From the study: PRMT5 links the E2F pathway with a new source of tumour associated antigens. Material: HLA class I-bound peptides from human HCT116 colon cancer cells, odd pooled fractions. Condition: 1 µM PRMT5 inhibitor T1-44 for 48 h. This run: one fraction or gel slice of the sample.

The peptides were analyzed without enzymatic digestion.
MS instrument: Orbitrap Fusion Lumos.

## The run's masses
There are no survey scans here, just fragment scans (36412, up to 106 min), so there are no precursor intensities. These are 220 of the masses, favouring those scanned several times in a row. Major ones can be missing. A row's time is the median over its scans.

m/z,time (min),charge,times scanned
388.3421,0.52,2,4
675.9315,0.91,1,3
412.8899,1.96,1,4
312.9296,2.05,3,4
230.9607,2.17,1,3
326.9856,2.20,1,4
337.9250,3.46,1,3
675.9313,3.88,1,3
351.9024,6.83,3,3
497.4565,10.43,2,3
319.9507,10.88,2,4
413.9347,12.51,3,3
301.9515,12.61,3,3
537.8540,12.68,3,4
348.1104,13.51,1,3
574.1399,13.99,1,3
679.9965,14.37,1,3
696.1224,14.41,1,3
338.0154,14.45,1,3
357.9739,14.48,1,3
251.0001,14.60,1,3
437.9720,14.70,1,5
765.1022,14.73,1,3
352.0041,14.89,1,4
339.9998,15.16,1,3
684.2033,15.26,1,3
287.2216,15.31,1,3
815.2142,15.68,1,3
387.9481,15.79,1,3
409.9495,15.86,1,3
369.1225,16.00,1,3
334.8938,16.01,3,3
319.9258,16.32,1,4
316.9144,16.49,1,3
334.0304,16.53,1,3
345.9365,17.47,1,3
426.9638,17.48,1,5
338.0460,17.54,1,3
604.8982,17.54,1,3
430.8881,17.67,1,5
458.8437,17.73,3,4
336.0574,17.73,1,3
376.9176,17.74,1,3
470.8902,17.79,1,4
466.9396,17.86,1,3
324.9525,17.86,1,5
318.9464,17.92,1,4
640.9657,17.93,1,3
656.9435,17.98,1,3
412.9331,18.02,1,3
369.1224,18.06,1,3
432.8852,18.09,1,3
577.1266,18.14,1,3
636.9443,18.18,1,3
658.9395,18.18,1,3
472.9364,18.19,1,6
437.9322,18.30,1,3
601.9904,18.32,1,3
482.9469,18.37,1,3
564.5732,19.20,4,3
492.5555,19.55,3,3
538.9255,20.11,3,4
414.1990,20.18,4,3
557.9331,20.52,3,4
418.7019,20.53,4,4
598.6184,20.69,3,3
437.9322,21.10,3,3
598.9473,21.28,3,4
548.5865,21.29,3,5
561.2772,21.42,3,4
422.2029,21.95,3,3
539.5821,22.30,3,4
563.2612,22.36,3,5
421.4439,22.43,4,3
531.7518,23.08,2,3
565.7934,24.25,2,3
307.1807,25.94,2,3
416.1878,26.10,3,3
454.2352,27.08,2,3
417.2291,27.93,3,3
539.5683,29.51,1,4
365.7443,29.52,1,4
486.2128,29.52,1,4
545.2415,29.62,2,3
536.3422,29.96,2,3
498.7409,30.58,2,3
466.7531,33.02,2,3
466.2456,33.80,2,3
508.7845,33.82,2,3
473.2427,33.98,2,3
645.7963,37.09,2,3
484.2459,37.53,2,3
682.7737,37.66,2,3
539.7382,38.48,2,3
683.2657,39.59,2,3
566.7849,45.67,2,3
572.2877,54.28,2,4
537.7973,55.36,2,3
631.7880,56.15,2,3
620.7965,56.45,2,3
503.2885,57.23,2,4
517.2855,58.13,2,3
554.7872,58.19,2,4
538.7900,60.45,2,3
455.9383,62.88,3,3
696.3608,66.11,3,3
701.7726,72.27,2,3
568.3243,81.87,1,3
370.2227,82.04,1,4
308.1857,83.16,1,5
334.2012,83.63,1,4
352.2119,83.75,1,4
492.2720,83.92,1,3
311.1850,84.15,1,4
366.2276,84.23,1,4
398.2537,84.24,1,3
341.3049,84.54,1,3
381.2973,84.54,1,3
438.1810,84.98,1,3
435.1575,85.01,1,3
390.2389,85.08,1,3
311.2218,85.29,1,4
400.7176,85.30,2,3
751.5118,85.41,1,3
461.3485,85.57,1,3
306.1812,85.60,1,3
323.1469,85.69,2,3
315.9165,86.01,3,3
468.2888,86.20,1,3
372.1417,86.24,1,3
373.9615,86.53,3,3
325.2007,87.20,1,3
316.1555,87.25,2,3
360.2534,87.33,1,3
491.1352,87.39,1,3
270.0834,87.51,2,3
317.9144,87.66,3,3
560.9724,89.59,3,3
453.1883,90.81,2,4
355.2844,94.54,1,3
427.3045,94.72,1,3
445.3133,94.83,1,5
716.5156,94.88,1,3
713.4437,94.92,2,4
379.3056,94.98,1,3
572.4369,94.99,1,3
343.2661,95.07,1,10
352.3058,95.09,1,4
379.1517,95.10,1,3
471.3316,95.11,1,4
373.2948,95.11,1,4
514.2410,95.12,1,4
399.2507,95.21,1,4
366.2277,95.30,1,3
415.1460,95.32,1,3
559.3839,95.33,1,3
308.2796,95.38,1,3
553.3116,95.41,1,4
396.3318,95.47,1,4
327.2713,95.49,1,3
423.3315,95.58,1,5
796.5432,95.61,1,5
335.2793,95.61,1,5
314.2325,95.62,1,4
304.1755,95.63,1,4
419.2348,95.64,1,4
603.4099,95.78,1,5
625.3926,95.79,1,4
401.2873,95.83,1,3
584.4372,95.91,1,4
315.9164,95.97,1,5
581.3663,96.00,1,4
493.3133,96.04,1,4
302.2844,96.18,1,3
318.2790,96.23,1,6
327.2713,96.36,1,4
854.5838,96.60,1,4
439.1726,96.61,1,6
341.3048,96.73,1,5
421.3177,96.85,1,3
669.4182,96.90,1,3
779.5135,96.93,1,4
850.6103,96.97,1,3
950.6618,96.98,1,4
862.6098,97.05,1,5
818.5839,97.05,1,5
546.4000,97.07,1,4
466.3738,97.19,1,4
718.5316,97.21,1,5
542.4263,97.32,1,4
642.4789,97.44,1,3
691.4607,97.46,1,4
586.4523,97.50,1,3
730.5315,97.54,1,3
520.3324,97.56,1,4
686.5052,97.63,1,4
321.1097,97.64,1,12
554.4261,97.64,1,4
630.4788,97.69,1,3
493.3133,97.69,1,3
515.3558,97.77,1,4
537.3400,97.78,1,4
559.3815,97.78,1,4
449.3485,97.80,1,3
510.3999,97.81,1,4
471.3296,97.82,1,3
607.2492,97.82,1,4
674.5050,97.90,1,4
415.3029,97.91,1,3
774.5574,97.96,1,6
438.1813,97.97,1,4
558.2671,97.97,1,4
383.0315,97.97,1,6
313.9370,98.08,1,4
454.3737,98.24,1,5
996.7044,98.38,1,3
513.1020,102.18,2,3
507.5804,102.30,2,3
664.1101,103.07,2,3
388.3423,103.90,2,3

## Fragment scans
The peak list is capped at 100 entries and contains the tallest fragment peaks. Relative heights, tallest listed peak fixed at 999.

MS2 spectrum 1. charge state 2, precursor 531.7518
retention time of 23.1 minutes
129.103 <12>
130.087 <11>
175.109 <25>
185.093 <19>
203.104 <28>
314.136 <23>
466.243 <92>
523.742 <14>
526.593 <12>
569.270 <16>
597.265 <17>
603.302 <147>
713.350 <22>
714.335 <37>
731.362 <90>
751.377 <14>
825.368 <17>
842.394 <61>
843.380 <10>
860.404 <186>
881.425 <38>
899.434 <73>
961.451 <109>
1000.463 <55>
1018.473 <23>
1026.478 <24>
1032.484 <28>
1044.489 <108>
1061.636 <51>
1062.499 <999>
Ranking:
- TTEQHGARY, almost certain, 99%
Ions assigned: 466.243 is y4+, 603.302 is y5+, 731.362 is y6+, 860.404 is y7+, 961.451 is y8+, 203.104 is b2+, 597.265 is b5+, 881.425 is b8+, 714.335 is y6-NH3+, 842.394 is y7-H2O+, 843.380 is y7-NH3+, 185.093 is b2-H2O+, 314.136 is b3-H2O+, 175.109 is a2+, 569.270 is a5+, 1062.499 is p+

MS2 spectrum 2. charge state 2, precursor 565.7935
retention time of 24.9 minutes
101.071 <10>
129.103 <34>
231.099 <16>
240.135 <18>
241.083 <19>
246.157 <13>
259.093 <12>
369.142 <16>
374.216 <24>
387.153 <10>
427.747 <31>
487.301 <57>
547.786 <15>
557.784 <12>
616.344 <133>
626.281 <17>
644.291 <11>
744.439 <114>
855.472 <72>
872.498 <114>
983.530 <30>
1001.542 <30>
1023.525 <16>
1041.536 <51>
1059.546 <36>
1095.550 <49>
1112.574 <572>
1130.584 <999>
Ranking:
- EEQKELQRA, almost certain, 99%
Ions assigned: 246.157 is y2+, 374.216 is y3+, 487.301 is y4+, 616.344 is y5+, 744.439 is y6+, 872.498 is y7+, 1001.542 is y8+, 259.093 is b2+, 387.153 is b3+, 644.291 is b5+, 1041.536 is b8+, 855.472 is y7-NH3+, 427.747 is y7-H2O++, 983.530 is y8-H2O+, 241.083 is b2-H2O+, 369.142 is b3-H2O+, 626.281 is b5-H2O+, 1023.525 is b8-H2O+, 231.099 is a2+, 1130.584 is p+, 101.071 is immonium Q

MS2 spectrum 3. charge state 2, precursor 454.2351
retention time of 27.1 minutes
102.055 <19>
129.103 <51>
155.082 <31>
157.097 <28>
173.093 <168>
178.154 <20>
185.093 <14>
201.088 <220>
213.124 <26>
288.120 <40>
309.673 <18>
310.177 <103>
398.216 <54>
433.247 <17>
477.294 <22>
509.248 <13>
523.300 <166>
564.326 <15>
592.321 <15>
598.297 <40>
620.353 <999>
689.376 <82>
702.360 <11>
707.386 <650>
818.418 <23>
Ranking:
- AESPGRPPP, almost certain, 99%
Ions assigned: 213.124 is y2+, 310.177 is y3+, 523.300 is y5+, 620.353 is y6+, 707.386 is y7+, 201.088 is b2+, 288.120 is b3+, 598.297 is b6+, 689.376 is y7-H2O+, 818.418 is y8-H2O+, 173.093 is a2+, 155.082 is PG internal, 157.097 is SP-CO internal, 185.093 is SP internal, 398.216 is SPGR internal, 102.055 is immonium E

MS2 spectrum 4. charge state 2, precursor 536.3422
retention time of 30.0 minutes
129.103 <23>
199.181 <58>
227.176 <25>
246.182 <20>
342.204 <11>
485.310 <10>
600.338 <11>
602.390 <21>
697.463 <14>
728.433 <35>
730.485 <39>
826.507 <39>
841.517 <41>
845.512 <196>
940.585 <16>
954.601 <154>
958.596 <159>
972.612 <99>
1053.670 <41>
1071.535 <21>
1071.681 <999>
Ranking:
- ILDKKVEKV, almost certain, 99%
Ions assigned: 246.182 is y2+, 602.390 is y5+, 730.485 is y6+, 845.512 is y7+, 958.596 is y8+, 227.176 is b2+, 342.204 is b3+, 697.463 is b6+, 826.507 is b7+, 954.601 is b8+, 940.585 is y8-H2O+, 199.181 is a2+, 1071.681 is p+, 485.310 is LDKK internal

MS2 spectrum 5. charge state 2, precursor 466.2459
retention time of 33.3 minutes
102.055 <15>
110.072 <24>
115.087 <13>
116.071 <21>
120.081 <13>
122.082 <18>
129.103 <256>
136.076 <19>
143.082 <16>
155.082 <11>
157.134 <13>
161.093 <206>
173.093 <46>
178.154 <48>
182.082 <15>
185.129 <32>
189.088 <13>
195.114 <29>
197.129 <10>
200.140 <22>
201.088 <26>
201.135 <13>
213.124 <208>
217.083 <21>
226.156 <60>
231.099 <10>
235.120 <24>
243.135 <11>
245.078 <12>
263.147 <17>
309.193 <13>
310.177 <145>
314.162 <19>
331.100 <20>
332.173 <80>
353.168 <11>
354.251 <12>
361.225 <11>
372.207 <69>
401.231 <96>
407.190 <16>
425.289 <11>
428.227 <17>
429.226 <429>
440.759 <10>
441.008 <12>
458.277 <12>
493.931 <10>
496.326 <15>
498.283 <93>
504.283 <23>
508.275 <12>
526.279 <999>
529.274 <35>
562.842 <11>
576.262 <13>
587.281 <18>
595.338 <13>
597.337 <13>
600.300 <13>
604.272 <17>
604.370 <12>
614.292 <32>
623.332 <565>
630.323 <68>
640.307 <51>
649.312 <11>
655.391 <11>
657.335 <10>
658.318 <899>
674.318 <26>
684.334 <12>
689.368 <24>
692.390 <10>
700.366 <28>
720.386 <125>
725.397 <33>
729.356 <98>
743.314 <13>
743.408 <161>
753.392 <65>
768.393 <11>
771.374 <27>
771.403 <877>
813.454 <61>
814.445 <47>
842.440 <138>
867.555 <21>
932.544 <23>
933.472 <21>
Ranking:
- AERATELAA, almost certain, 99%
Ions assigned: 161.093 is y2+, 201.088 is b2+, 428.227 is b4+, 529.274 is b5+, 658.318 is b6+, 771.403 is b7+, 842.440 is b8+, 143.082 is y2-H2O+, 640.307 is b6-H2O+, 753.392 is b7-H2O+, 173.093 is a2+, 630.323 is a6+, 743.408 is a7+, 814.445 is a8+, 102.055 is immonium E

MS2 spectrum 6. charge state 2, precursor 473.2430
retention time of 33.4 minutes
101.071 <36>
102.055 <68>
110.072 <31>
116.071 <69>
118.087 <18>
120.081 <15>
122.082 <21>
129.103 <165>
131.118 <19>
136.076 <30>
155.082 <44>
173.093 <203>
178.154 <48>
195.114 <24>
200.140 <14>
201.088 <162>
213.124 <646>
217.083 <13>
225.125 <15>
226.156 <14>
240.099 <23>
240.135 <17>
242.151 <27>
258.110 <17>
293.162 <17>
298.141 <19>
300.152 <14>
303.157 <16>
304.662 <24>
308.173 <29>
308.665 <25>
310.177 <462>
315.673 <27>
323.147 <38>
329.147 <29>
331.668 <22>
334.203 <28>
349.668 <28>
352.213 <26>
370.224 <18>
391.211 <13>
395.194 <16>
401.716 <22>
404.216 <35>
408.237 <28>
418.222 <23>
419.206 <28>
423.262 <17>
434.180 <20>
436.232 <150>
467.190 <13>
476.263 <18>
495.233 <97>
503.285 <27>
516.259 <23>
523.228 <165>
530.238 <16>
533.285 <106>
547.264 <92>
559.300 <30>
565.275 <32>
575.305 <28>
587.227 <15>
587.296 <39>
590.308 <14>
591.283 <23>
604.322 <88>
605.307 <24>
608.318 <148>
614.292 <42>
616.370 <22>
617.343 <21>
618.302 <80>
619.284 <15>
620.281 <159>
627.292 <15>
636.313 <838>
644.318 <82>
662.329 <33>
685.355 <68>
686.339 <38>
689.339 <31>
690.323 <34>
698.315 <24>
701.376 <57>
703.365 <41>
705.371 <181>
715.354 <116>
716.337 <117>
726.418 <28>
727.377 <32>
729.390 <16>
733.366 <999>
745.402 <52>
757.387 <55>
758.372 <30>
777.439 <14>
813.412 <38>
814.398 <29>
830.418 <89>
Ranking:
- AEQGHLPPP, almost certain, 99%
Ions assigned: 116.071 is y1+, 213.124 is y2+, 310.177 is y3+, 423.262 is y4+, 617.343 is y6+, 745.402 is y7+, 201.088 is b2+, 329.147 is b3+, 523.228 is b5+, 636.313 is b6+, 733.366 is b7+, 830.418 is b8+, 195.114 is y2-H2O+, 618.302 is b6-H2O+, 619.284 is b6-NH3+, 715.354 is b7-H2O+, 716.337 is b7-NH3+, 173.093 is a2+, 495.233 is a5+, 608.318 is a6+, 705.371 is a7+, 240.099 is EQ-H2O internal, 258.110 is EQ internal, 308.173 is GHL internal, 323.147 is QGH internal, 436.232 is QGHL internal, 101.071 is immonium Q, 102.055 is immonium E, 110.072 is immonium H

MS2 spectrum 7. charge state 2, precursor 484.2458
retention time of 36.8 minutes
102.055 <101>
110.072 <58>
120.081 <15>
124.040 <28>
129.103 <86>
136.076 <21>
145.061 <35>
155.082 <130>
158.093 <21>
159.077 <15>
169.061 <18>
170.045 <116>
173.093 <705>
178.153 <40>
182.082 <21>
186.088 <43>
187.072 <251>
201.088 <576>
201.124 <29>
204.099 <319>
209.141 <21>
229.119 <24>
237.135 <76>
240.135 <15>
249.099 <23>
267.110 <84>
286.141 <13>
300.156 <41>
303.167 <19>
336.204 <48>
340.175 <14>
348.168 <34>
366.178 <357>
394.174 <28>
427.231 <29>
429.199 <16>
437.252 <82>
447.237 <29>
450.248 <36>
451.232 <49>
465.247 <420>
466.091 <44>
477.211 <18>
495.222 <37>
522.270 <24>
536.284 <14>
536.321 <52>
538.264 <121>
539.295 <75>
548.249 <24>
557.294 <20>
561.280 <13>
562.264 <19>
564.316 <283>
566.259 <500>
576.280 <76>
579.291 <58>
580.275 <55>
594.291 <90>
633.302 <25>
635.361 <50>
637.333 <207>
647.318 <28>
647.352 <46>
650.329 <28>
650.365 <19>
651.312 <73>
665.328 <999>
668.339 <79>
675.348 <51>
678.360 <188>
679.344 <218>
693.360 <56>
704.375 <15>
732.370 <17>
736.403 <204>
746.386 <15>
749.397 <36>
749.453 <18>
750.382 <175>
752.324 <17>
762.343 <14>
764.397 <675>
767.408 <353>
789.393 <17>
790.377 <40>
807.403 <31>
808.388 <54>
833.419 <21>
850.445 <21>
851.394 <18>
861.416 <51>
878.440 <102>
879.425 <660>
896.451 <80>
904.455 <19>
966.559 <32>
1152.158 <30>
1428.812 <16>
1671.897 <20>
Ranking:
- AEVEHVVNA, almost certain, 99%
Ions assigned: 204.099 is y2+, 303.167 is y3+, 539.295 is y5+, 668.339 is y6+, 767.408 is y7+, 896.451 is y8+, 201.088 is b2+, 300.156 is b3+, 429.199 is b4+, 566.259 is b5+, 665.328 is b6+, 764.397 is b7+, 878.440 is b8+, 186.088 is y2-H2O+, 187.072 is y2-NH3+, 286.141 is y3-NH3+, 522.270 is y5-NH3+, 650.329 is y6-H2O+, 651.312 is y6-NH3+, 749.397 is y7-H2O+, 750.382 is y7-NH3+, 879.425 is y8-NH3+, 548.249 is b5-H2O+, 647.318 is b6-H2O+, 746.386 is b7-H2O+, 861.416 is b8-NH3+, 173.093 is a2+, 538.264 is a5+, 637.333 is a6+, 736.403 is a7+, 850.445 is a8+, 201.124 is EV-CO internal, 209.141 is HV-CO internal, 229.119 is EV internal, 237.135 is HV internal, 249.099 is EH-H2O internal, 267.110 is EH internal, 336.204 is HVV internal, 348.168 is VEH-H2O internal, 366.178 is VEH internal, 450.248 is HVVN internal, 465.247 is VEHV internal, 495.222 is EVEH internal, 102.055 is immonium E, 110.072 is immonium H

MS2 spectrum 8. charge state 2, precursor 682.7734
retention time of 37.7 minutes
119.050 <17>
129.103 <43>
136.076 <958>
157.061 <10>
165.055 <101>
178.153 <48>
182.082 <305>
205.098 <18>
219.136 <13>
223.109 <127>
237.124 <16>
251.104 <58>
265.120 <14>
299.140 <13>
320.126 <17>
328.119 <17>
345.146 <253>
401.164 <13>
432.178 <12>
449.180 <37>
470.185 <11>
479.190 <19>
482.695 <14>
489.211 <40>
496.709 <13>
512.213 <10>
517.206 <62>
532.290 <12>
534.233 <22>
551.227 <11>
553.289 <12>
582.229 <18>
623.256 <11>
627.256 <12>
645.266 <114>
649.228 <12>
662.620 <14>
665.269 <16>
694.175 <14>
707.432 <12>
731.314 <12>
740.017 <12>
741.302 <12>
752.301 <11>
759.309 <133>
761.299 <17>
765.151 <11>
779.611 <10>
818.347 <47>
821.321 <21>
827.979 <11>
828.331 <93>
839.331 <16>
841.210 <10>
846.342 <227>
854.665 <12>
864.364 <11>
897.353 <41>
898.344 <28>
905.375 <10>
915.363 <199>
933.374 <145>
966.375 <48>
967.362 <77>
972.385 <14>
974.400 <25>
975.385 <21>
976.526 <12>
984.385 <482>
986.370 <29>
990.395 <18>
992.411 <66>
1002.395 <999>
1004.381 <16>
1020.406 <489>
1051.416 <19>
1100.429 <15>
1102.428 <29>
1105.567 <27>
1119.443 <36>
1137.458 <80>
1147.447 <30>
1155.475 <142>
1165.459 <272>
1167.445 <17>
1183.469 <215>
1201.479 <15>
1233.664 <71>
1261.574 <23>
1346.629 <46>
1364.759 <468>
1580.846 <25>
Ranking:
- YTDHQNSSSYY, almost certain, 99%
Ions assigned: 182.082 is y1+, 345.146 is y2+, 432.178 is y3+, 1100.429 is y9+, 1201.479 is y10+, 265.120 is b2+, 517.206 is b4+, 645.266 is b5+, 759.309 is b6+, 846.342 is b7+, 933.374 is b8+, 1020.406 is b9+, 1183.469 is b10+, 627.256 is b5-H2O+, 741.302 is b6-H2O+, 828.331 is b7-H2O+, 915.363 is b8-H2O+, 1002.395 is b9-H2O+, 1165.459 is b10-H2O+, 237.124 is a2+, 489.211 is a4+, 731.314 is a6+, 818.347 is a7+, 905.375 is a8+, 992.411 is a9+, 1155.475 is a10+, 223.109 is SY-CO internal, 251.104 is SY internal, 136.076 is immonium Y

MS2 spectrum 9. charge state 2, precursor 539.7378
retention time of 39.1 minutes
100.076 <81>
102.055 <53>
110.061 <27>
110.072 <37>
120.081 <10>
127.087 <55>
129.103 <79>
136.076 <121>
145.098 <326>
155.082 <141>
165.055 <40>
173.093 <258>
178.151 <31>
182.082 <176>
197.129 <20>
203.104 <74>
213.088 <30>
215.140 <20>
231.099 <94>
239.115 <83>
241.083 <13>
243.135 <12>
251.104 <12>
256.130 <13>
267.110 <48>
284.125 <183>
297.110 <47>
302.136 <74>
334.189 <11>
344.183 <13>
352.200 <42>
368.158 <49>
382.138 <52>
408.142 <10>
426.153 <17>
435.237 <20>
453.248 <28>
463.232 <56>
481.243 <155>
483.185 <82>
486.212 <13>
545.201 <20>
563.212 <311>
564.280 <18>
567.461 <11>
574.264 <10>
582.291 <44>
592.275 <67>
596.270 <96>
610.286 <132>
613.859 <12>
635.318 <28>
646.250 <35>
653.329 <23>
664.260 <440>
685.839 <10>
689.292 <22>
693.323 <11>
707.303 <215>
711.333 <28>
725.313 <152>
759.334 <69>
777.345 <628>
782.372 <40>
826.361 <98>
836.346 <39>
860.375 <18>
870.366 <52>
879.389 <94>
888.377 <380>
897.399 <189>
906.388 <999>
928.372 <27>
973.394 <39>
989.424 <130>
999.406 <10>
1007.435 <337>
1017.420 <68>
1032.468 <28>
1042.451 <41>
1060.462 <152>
Ranking:
- ATELTHEDY, almost certain, 99%
Ions assigned: 182.082 is y1+, 297.110 is y2+, 426.153 is y3+, 563.212 is y4+, 664.260 is y5+, 777.345 is y6+, 906.388 is y7+, 1007.435 is y8+, 173.093 is b2+, 302.136 is b3+, 653.329 is b6+, 782.372 is b7+, 897.399 is b8+, 408.142 is y3-H2O+, 545.201 is y4-H2O+, 646.250 is y5-H2O+, 759.334 is y6-H2O+, 888.377 is y7-H2O+, 989.424 is y8-H2O+, 155.082 is b2-H2O+, 284.125 is b3-H2O+, 635.318 is b6-H2O+, 879.389 is b8-H2O+, 145.098 is a2+, 197.129 is LT-H2O internal, 203.104 is TE-CO internal, 213.088 is TE-H2O internal, 215.140 is LT internal, 231.099 is TE internal, 239.115 is TH internal, 243.135 is EL internal, 267.110 is HE internal, 334.189 is LTH-H2O internal, 344.183 is TEL internal, 352.200 is LTH internal, 368.158 is THE internal, 382.138 is HED internal, 481.243 is ELTH internal, 483.185 is THED internal, 102.055 is immonium E, 110.072 is immonium H, 136.076 is immonium Y

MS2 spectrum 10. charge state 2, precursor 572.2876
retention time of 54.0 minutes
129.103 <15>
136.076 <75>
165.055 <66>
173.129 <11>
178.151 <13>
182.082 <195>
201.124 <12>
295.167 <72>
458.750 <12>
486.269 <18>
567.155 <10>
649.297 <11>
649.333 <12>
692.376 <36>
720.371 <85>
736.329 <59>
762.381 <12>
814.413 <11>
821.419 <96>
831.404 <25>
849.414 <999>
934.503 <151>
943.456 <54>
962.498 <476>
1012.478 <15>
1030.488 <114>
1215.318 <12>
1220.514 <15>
Ranking:
- LSERYAELY, almost certain, 99%
Ions assigned: 182.082 is y1+, 295.167 is y2+, 814.413 is y6+, 943.456 is y7+, 1030.488 is y8+, 201.124 is b2+, 486.269 is b4+, 649.333 is b5+, 720.371 is b6+, 849.414 is b7+, 962.498 is b8+, 1012.478 is y8-H2O+, 831.404 is b7-H2O+, 173.129 is a2+, 692.376 is a6+, 821.419 is a7+, 934.503 is a8+, 136.076 is immonium Y

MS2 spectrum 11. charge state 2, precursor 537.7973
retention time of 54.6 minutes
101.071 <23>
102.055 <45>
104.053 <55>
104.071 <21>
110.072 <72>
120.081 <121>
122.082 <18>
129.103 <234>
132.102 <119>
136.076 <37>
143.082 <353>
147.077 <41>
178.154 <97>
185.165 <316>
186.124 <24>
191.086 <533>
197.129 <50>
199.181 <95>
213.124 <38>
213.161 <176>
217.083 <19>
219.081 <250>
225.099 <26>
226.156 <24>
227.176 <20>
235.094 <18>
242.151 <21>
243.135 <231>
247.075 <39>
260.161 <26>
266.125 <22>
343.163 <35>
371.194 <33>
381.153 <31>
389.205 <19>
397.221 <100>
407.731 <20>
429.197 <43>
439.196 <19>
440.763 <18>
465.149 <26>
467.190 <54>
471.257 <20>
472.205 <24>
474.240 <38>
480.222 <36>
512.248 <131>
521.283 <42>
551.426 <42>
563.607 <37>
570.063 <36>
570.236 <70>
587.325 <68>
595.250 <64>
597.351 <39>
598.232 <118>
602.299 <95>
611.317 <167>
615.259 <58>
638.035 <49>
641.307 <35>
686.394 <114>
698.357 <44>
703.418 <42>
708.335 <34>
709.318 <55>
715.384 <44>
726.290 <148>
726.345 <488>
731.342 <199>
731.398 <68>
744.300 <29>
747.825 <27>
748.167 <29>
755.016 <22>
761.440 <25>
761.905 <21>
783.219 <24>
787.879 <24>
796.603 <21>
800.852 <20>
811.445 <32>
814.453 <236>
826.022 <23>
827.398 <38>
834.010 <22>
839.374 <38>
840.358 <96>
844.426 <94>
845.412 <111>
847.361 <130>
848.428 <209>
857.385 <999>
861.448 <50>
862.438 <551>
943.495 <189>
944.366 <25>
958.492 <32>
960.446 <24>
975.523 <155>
Ranking:
- VLMKDVQEI, almost certain, 99%
Ions assigned: 132.102 is y1+, 389.205 is y3+, 731.398 is y6+, 862.438 is y7+, 975.523 is y8+, 213.161 is b2+, 587.325 is b5+, 686.394 is b6+, 814.453 is b7+, 407.731 is b7++, 943.495 is b8+, 243.135 is y2-H2O+, 371.194 is y3-H2O+, 844.426 is y7-H2O+, 845.412 is y7-NH3+, 958.492 is y8-NH3+, 185.165 is a2+, 343.163 is DVQ internal, 471.257 is KDVQ internal, 472.205 is DVQE internal, 474.240 is MKDV internal, 101.071 is immonium Q, 102.055 is immonium E, 104.053 is immonium M
Further peaks fit a co-eluting peptide: SMMDVDHQI, 2+, precursor 538.23. Ions: 219.081 is b2+, 260.161 is y2+, 397.221 is y3+, 465.149 is b4+, 512.248 is y4+, 611.317 is y5+, 726.345 is y6+, 857.385 is y7+, 944.366 is b8+

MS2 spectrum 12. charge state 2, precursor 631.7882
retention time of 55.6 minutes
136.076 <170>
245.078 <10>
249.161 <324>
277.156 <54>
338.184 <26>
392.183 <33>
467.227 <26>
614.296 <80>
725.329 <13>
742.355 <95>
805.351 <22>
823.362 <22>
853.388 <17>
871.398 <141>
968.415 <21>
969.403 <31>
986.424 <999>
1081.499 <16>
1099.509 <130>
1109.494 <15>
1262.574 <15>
Ranking:
- YIDEQFERY, almost certain, 99%
Ions assigned: 338.184 is y2+, 467.227 is y3+, 614.296 is y4+, 742.355 is y5+, 871.398 is y6+, 986.424 is y7+, 1099.509 is y8+, 277.156 is b2+, 392.183 is b3+, 1081.499 is b8+, 725.329 is y5-NH3+, 853.388 is y6-H2O+, 968.415 is y7-H2O+, 969.403 is y7-NH3+, 249.161 is a2+, 1262.574 is p+, 245.078 is DE internal, 136.076 is immonium Y

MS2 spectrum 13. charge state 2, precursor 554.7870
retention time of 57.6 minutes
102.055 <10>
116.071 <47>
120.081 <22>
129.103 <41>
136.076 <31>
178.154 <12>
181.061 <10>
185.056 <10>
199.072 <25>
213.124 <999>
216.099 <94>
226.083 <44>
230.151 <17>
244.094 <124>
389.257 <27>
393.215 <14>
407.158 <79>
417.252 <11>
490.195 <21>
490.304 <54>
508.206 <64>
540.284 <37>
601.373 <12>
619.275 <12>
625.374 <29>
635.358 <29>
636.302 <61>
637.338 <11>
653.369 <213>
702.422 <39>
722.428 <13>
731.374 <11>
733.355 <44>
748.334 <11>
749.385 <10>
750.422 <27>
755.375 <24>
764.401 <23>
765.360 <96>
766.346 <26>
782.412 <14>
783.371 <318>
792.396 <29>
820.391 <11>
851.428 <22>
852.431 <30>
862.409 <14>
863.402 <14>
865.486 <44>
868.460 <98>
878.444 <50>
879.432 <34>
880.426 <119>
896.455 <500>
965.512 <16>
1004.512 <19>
Ranking:
- NEYTKFIPP, almost certain, 99%
Ions assigned: 116.071 is y1+, 213.124 is y2+, 601.373 is y5+, 702.422 is y6+, 865.486 is y7+, 244.094 is b2+, 407.158 is b3+, 508.206 is b4+, 636.302 is b5+, 783.371 is b6+, 896.455 is b7+, 226.083 is b2-H2O+, 490.195 is b4-H2O+, 619.275 is b5-NH3+, 765.360 is b6-H2O+, 766.346 is b6-NH3+, 878.444 is b7-H2O+, 879.432 is b7-NH3+, 216.099 is a2+, 755.375 is a6+, 868.460 is a7+, 230.151 is TK internal, 389.257 is KFI internal, 393.215 is YTK internal, 490.304 is TKFI internal, 540.284 is YTKF internal, 102.055 is immonium E, 120.081 is immonium F, 136.076 is immonium Y

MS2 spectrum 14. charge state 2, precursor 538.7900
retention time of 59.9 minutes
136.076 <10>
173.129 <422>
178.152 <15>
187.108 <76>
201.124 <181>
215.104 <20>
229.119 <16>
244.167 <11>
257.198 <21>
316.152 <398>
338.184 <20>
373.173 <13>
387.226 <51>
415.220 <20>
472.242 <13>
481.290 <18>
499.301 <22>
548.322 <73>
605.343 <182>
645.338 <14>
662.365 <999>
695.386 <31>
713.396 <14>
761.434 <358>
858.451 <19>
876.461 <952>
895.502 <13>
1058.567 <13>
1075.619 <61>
Ranking:
- SLDVGGPLRY, almost certain, 99%
Ions assigned: 338.184 is y2+, 548.322 is y4+, 605.343 is y5+, 662.365 is y6+, 761.434 is y7+, 876.461 is y8+, 201.124 is b2+, 316.152 is b3+, 415.220 is b4+, 472.242 is b5+, 895.502 is b9+, 645.338 is y6-NH3+, 858.451 is y8-H2O+, 173.129 is a2+, 387.226 is a4+, 187.108 is DV-CO internal, 215.104 is DV internal, 229.119 is LD internal, 136.076 is immonium Y

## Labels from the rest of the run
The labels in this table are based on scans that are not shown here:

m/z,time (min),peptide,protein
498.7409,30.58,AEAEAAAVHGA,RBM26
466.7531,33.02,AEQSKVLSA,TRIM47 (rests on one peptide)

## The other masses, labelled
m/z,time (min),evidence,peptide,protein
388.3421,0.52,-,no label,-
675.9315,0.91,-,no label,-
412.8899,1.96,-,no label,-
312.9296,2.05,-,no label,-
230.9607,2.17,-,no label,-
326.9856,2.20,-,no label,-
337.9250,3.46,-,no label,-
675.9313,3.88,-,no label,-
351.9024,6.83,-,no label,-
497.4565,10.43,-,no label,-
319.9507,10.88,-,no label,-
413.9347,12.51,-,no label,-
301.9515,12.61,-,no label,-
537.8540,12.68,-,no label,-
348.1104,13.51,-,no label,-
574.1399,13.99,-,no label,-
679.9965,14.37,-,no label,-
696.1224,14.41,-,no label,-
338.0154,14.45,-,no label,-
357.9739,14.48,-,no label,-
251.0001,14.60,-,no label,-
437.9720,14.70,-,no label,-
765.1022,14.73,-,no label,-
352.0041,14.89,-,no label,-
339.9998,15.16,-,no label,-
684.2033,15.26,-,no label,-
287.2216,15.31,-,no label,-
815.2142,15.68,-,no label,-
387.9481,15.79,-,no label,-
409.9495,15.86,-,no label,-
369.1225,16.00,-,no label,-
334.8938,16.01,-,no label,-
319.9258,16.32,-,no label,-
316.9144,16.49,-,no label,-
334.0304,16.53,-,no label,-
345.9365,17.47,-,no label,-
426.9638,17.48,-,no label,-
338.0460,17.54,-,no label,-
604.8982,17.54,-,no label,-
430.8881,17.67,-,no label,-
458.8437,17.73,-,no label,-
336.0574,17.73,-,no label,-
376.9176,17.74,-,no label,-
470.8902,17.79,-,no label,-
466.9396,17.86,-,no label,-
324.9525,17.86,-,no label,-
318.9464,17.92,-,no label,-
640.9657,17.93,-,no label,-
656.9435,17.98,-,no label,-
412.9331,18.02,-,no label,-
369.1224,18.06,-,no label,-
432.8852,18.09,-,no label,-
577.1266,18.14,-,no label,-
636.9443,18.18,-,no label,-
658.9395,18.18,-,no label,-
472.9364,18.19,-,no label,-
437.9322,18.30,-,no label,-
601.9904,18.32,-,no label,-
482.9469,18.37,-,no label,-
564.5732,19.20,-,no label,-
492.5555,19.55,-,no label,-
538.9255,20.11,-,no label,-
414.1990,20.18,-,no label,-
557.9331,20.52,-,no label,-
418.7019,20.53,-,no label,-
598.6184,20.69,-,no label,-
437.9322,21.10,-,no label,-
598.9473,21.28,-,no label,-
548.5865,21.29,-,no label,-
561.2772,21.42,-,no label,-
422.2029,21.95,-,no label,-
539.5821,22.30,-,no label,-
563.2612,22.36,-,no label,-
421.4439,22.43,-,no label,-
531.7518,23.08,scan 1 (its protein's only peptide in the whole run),TTEQHGARY,TAPBP (rests on one peptide)
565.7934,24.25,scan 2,EEQKELQRA,NOSIP
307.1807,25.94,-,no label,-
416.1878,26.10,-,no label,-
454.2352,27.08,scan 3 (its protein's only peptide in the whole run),AESPGRPPP,TNS2 (rests on one peptide)
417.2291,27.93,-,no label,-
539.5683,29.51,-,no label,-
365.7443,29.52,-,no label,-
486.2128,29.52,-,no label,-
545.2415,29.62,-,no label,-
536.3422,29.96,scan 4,ILDKKVEKV,HSP90AB1 (or a close relative)
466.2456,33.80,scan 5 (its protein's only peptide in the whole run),AERATELAA,CXXC5 (rests on one peptide)
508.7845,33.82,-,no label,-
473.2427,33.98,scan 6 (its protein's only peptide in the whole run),AEQGHLPPP,NEDD4L (rests on one peptide)
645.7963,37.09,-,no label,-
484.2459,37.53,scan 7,AEVEHVVNA,DCXR
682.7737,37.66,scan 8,YTDHQNSSSYY,SOX9
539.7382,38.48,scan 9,ATELTHEDY,PSMC3
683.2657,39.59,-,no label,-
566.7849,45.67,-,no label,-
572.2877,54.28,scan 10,LSERYAELY,IER5L
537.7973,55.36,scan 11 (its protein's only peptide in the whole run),VLMKDVQEI,LLPH (rests on one peptide)
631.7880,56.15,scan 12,YIDEQFERY,SEPTIN2
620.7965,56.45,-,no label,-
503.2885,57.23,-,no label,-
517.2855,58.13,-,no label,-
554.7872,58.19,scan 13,NEYTKFIPP,PDP1
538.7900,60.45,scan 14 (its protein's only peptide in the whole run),SLDVGGPLRY,PXMP2 (rests on one peptide)
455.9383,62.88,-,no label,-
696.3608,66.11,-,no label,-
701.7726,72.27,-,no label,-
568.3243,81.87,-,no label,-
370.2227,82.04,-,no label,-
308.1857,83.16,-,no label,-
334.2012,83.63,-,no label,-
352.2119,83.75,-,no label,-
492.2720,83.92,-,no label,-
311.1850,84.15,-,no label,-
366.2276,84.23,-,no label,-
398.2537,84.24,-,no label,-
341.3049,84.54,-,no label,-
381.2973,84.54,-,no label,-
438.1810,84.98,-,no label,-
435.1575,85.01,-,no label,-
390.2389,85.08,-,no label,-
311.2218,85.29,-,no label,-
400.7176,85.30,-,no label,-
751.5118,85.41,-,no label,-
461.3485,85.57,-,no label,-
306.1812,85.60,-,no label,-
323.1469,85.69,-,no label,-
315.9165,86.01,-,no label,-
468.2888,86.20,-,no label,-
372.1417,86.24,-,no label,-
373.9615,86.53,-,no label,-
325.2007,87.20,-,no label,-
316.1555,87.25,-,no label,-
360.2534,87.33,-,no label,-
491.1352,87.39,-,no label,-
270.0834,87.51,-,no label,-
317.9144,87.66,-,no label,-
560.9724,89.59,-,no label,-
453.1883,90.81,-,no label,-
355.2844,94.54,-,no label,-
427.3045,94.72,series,"probably a PEG-type polymer or detergent, in a series with steps of C2H4O",-
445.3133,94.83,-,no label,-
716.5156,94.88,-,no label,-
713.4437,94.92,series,"probably a PEG-type polymer or detergent, in a series with steps of C2H4O",-
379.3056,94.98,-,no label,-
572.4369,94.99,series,"probably a PEG-type polymer or detergent, in a series with steps of C2H4O",-
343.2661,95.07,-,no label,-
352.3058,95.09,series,"probably a PEG-type polymer or detergent, in a series with steps of C2H4O",-
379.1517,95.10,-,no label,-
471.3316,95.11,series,"probably a PEG-type polymer or detergent, in a series with steps of C2H4O",-
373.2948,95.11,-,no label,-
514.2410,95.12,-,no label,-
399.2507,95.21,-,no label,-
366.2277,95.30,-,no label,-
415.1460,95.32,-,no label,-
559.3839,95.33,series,"probably a PEG-type polymer or detergent, in a series with steps of C2H4O",-
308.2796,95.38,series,"probably a PEG-type polymer or detergent, in a series with steps of C2H4O",-
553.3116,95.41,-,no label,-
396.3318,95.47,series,"probably a PEG-type polymer or detergent, in a series with steps of C2H4O",-
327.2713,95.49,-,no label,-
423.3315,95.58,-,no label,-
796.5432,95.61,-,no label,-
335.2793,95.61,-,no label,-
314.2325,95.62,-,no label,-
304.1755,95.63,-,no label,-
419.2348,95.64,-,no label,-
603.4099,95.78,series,"probably a PEG-type polymer or detergent, in a series with steps of C2H4O",-
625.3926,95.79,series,"probably a PEG-type polymer or detergent, in a series with steps of C2H4O",-
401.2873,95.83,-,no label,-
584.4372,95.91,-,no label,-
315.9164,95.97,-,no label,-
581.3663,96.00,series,"probably a PEG-type polymer or detergent, in a series with steps of C2H4O",-
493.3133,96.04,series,"probably a PEG-type polymer or detergent, in a series with steps of C2H4O",-
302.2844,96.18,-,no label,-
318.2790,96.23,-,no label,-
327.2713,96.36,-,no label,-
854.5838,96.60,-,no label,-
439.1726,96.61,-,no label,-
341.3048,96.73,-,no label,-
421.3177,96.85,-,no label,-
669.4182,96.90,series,"probably a PEG-type polymer or detergent, in a series with steps of C2H4O",-
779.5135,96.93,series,"probably a PEG-type polymer or detergent, in a series with steps of C2H4O",-
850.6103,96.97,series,"probably a PEG-type polymer or detergent, in a series with steps of C2H4O",-
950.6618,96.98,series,"probably a PEG-type polymer or detergent, in a series with steps of C2H4O",-
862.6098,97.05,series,"probably a PEG-type polymer or detergent, in a series with steps of C2H4O",-
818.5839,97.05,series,"probably a PEG-type polymer or detergent, in a series with steps of C2H4O",-
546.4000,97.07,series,"probably a PEG-type polymer or detergent, in a series with steps of C2H4O",-
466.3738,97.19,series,"probably a PEG-type polymer or detergent, in a series with steps of C2H4O",-
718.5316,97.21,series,"probably a PEG-type polymer or detergent, in a series with steps of C2H4O",-
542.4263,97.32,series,"probably a PEG-type polymer or detergent, in a series with steps of C2H4O",-
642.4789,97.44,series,"probably a PEG-type polymer or detergent, in a series with steps of C2H4O",-
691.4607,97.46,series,"probably a PEG-type polymer or detergent, in a series with steps of C2H4O",-
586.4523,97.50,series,"probably a PEG-type polymer or detergent, in a series with steps of C2H4O",-
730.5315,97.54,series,"probably a PEG-type polymer or detergent, in a series with steps of C2H4O",-
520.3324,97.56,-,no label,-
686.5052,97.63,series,"probably a PEG-type polymer or detergent, in a series with steps of C2H4O",-
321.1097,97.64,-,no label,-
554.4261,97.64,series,"probably a PEG-type polymer or detergent, in a series with steps of C2H4O",-
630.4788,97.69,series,"probably a PEG-type polymer or detergent, in a series with steps of C2H4O",-
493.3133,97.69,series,"probably a PEG-type polymer or detergent, in a series with steps of C2H4O",-
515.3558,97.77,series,"probably a PEG-type polymer or detergent, in a series with steps of C2H4O",-
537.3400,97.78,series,"probably a PEG-type polymer or detergent, in a series with steps of C2H4O",-
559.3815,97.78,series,"probably a PEG-type polymer or detergent, in a series with steps of C2H4O",-
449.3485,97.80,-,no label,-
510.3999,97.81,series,"probably a PEG-type polymer or detergent, in a series with steps of C2H4O",-
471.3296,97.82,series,"probably a PEG-type polymer or detergent, in a series with steps of C2H4O",-
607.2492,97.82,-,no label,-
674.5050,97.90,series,"probably a PEG-type polymer or detergent, in a series with steps of C2H4O",-
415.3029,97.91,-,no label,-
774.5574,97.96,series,"probably a PEG-type polymer or detergent, in a series with steps of C2H4O",-
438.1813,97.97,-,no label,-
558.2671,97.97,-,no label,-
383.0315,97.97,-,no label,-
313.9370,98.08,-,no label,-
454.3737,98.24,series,"probably a PEG-type polymer or detergent, in a series with steps of C2H4O",-
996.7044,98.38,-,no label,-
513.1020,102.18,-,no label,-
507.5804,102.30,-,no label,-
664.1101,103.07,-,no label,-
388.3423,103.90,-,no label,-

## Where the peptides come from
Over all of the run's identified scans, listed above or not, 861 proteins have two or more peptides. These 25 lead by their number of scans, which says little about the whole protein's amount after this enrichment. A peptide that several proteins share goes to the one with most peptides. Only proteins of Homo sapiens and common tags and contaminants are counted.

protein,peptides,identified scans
"Prelamin-A/C (LMNA, P02545)",12,21
"Plectin (PLEC, Q15149)",19,20
"A-kinase anchor protein 12 (AKAP12, Q02952)",16,18
"Heat shock protein HSP 90-beta (HSP90AB1, P08238)",7,17
"Ubiquitin-ribosomal protein eL40 fusion protein (UBA52, P62987)",10,16
"Cytoplasmic dynein 1 heavy chain 1 (DYNC1H1, Q14204)",14,15
"Fatty acid synthase (FASN, P49327)",11,14
"Keratin, type I cytoskeletal 19 (KRT19, P08727)",10,13
"Proliferating cell nuclear antigen (PCNA, P12004)",6,13
"Coatomer subunit gamma-1 (COPG1, Q9Y678)",9,12
"DNA damage-binding protein 1 (DDB1, Q16531)",8,12
"E3 ubiquitin/ISG15 ligase TRIM25 (TRIM25, Q14258)",4,12
"RNA-binding protein 7 (RBM7, Q9Y580)",4,12
"Protocadherin Fat 1 (FAT1, Q14517)",10,11
"Nucleoprotein TPR (TPR, P12270)",8,11
"Elongation factor 2 (EEF2, P13639)",8,11
"Eukaryotic translation initiation factor 3 subunit A (EIF3A, Q14152)",5,11
"Keratin, type II cytoskeletal 8 (KRT8, P05787)",8,10
"Asparagine synthetase [glutamine-hydrolyzing] (ASNS, P08243)",7,10
"Stathmin (STMN1, P16949)",4,10
"Clathrin heavy chain 1 (CLTC, Q00610)",8,9
"Ribosome-binding protein 1 (RRBP1, Q9P2E9)",7,9
"General transcription factor 3C polypeptide 1 (GTF3C1, Q12789)",6,9
"Talin-1 (TLN1, Q9Y490)",6,9
"Serine/threonine-protein kinase PLK1 (PLK1, P53350)",4,9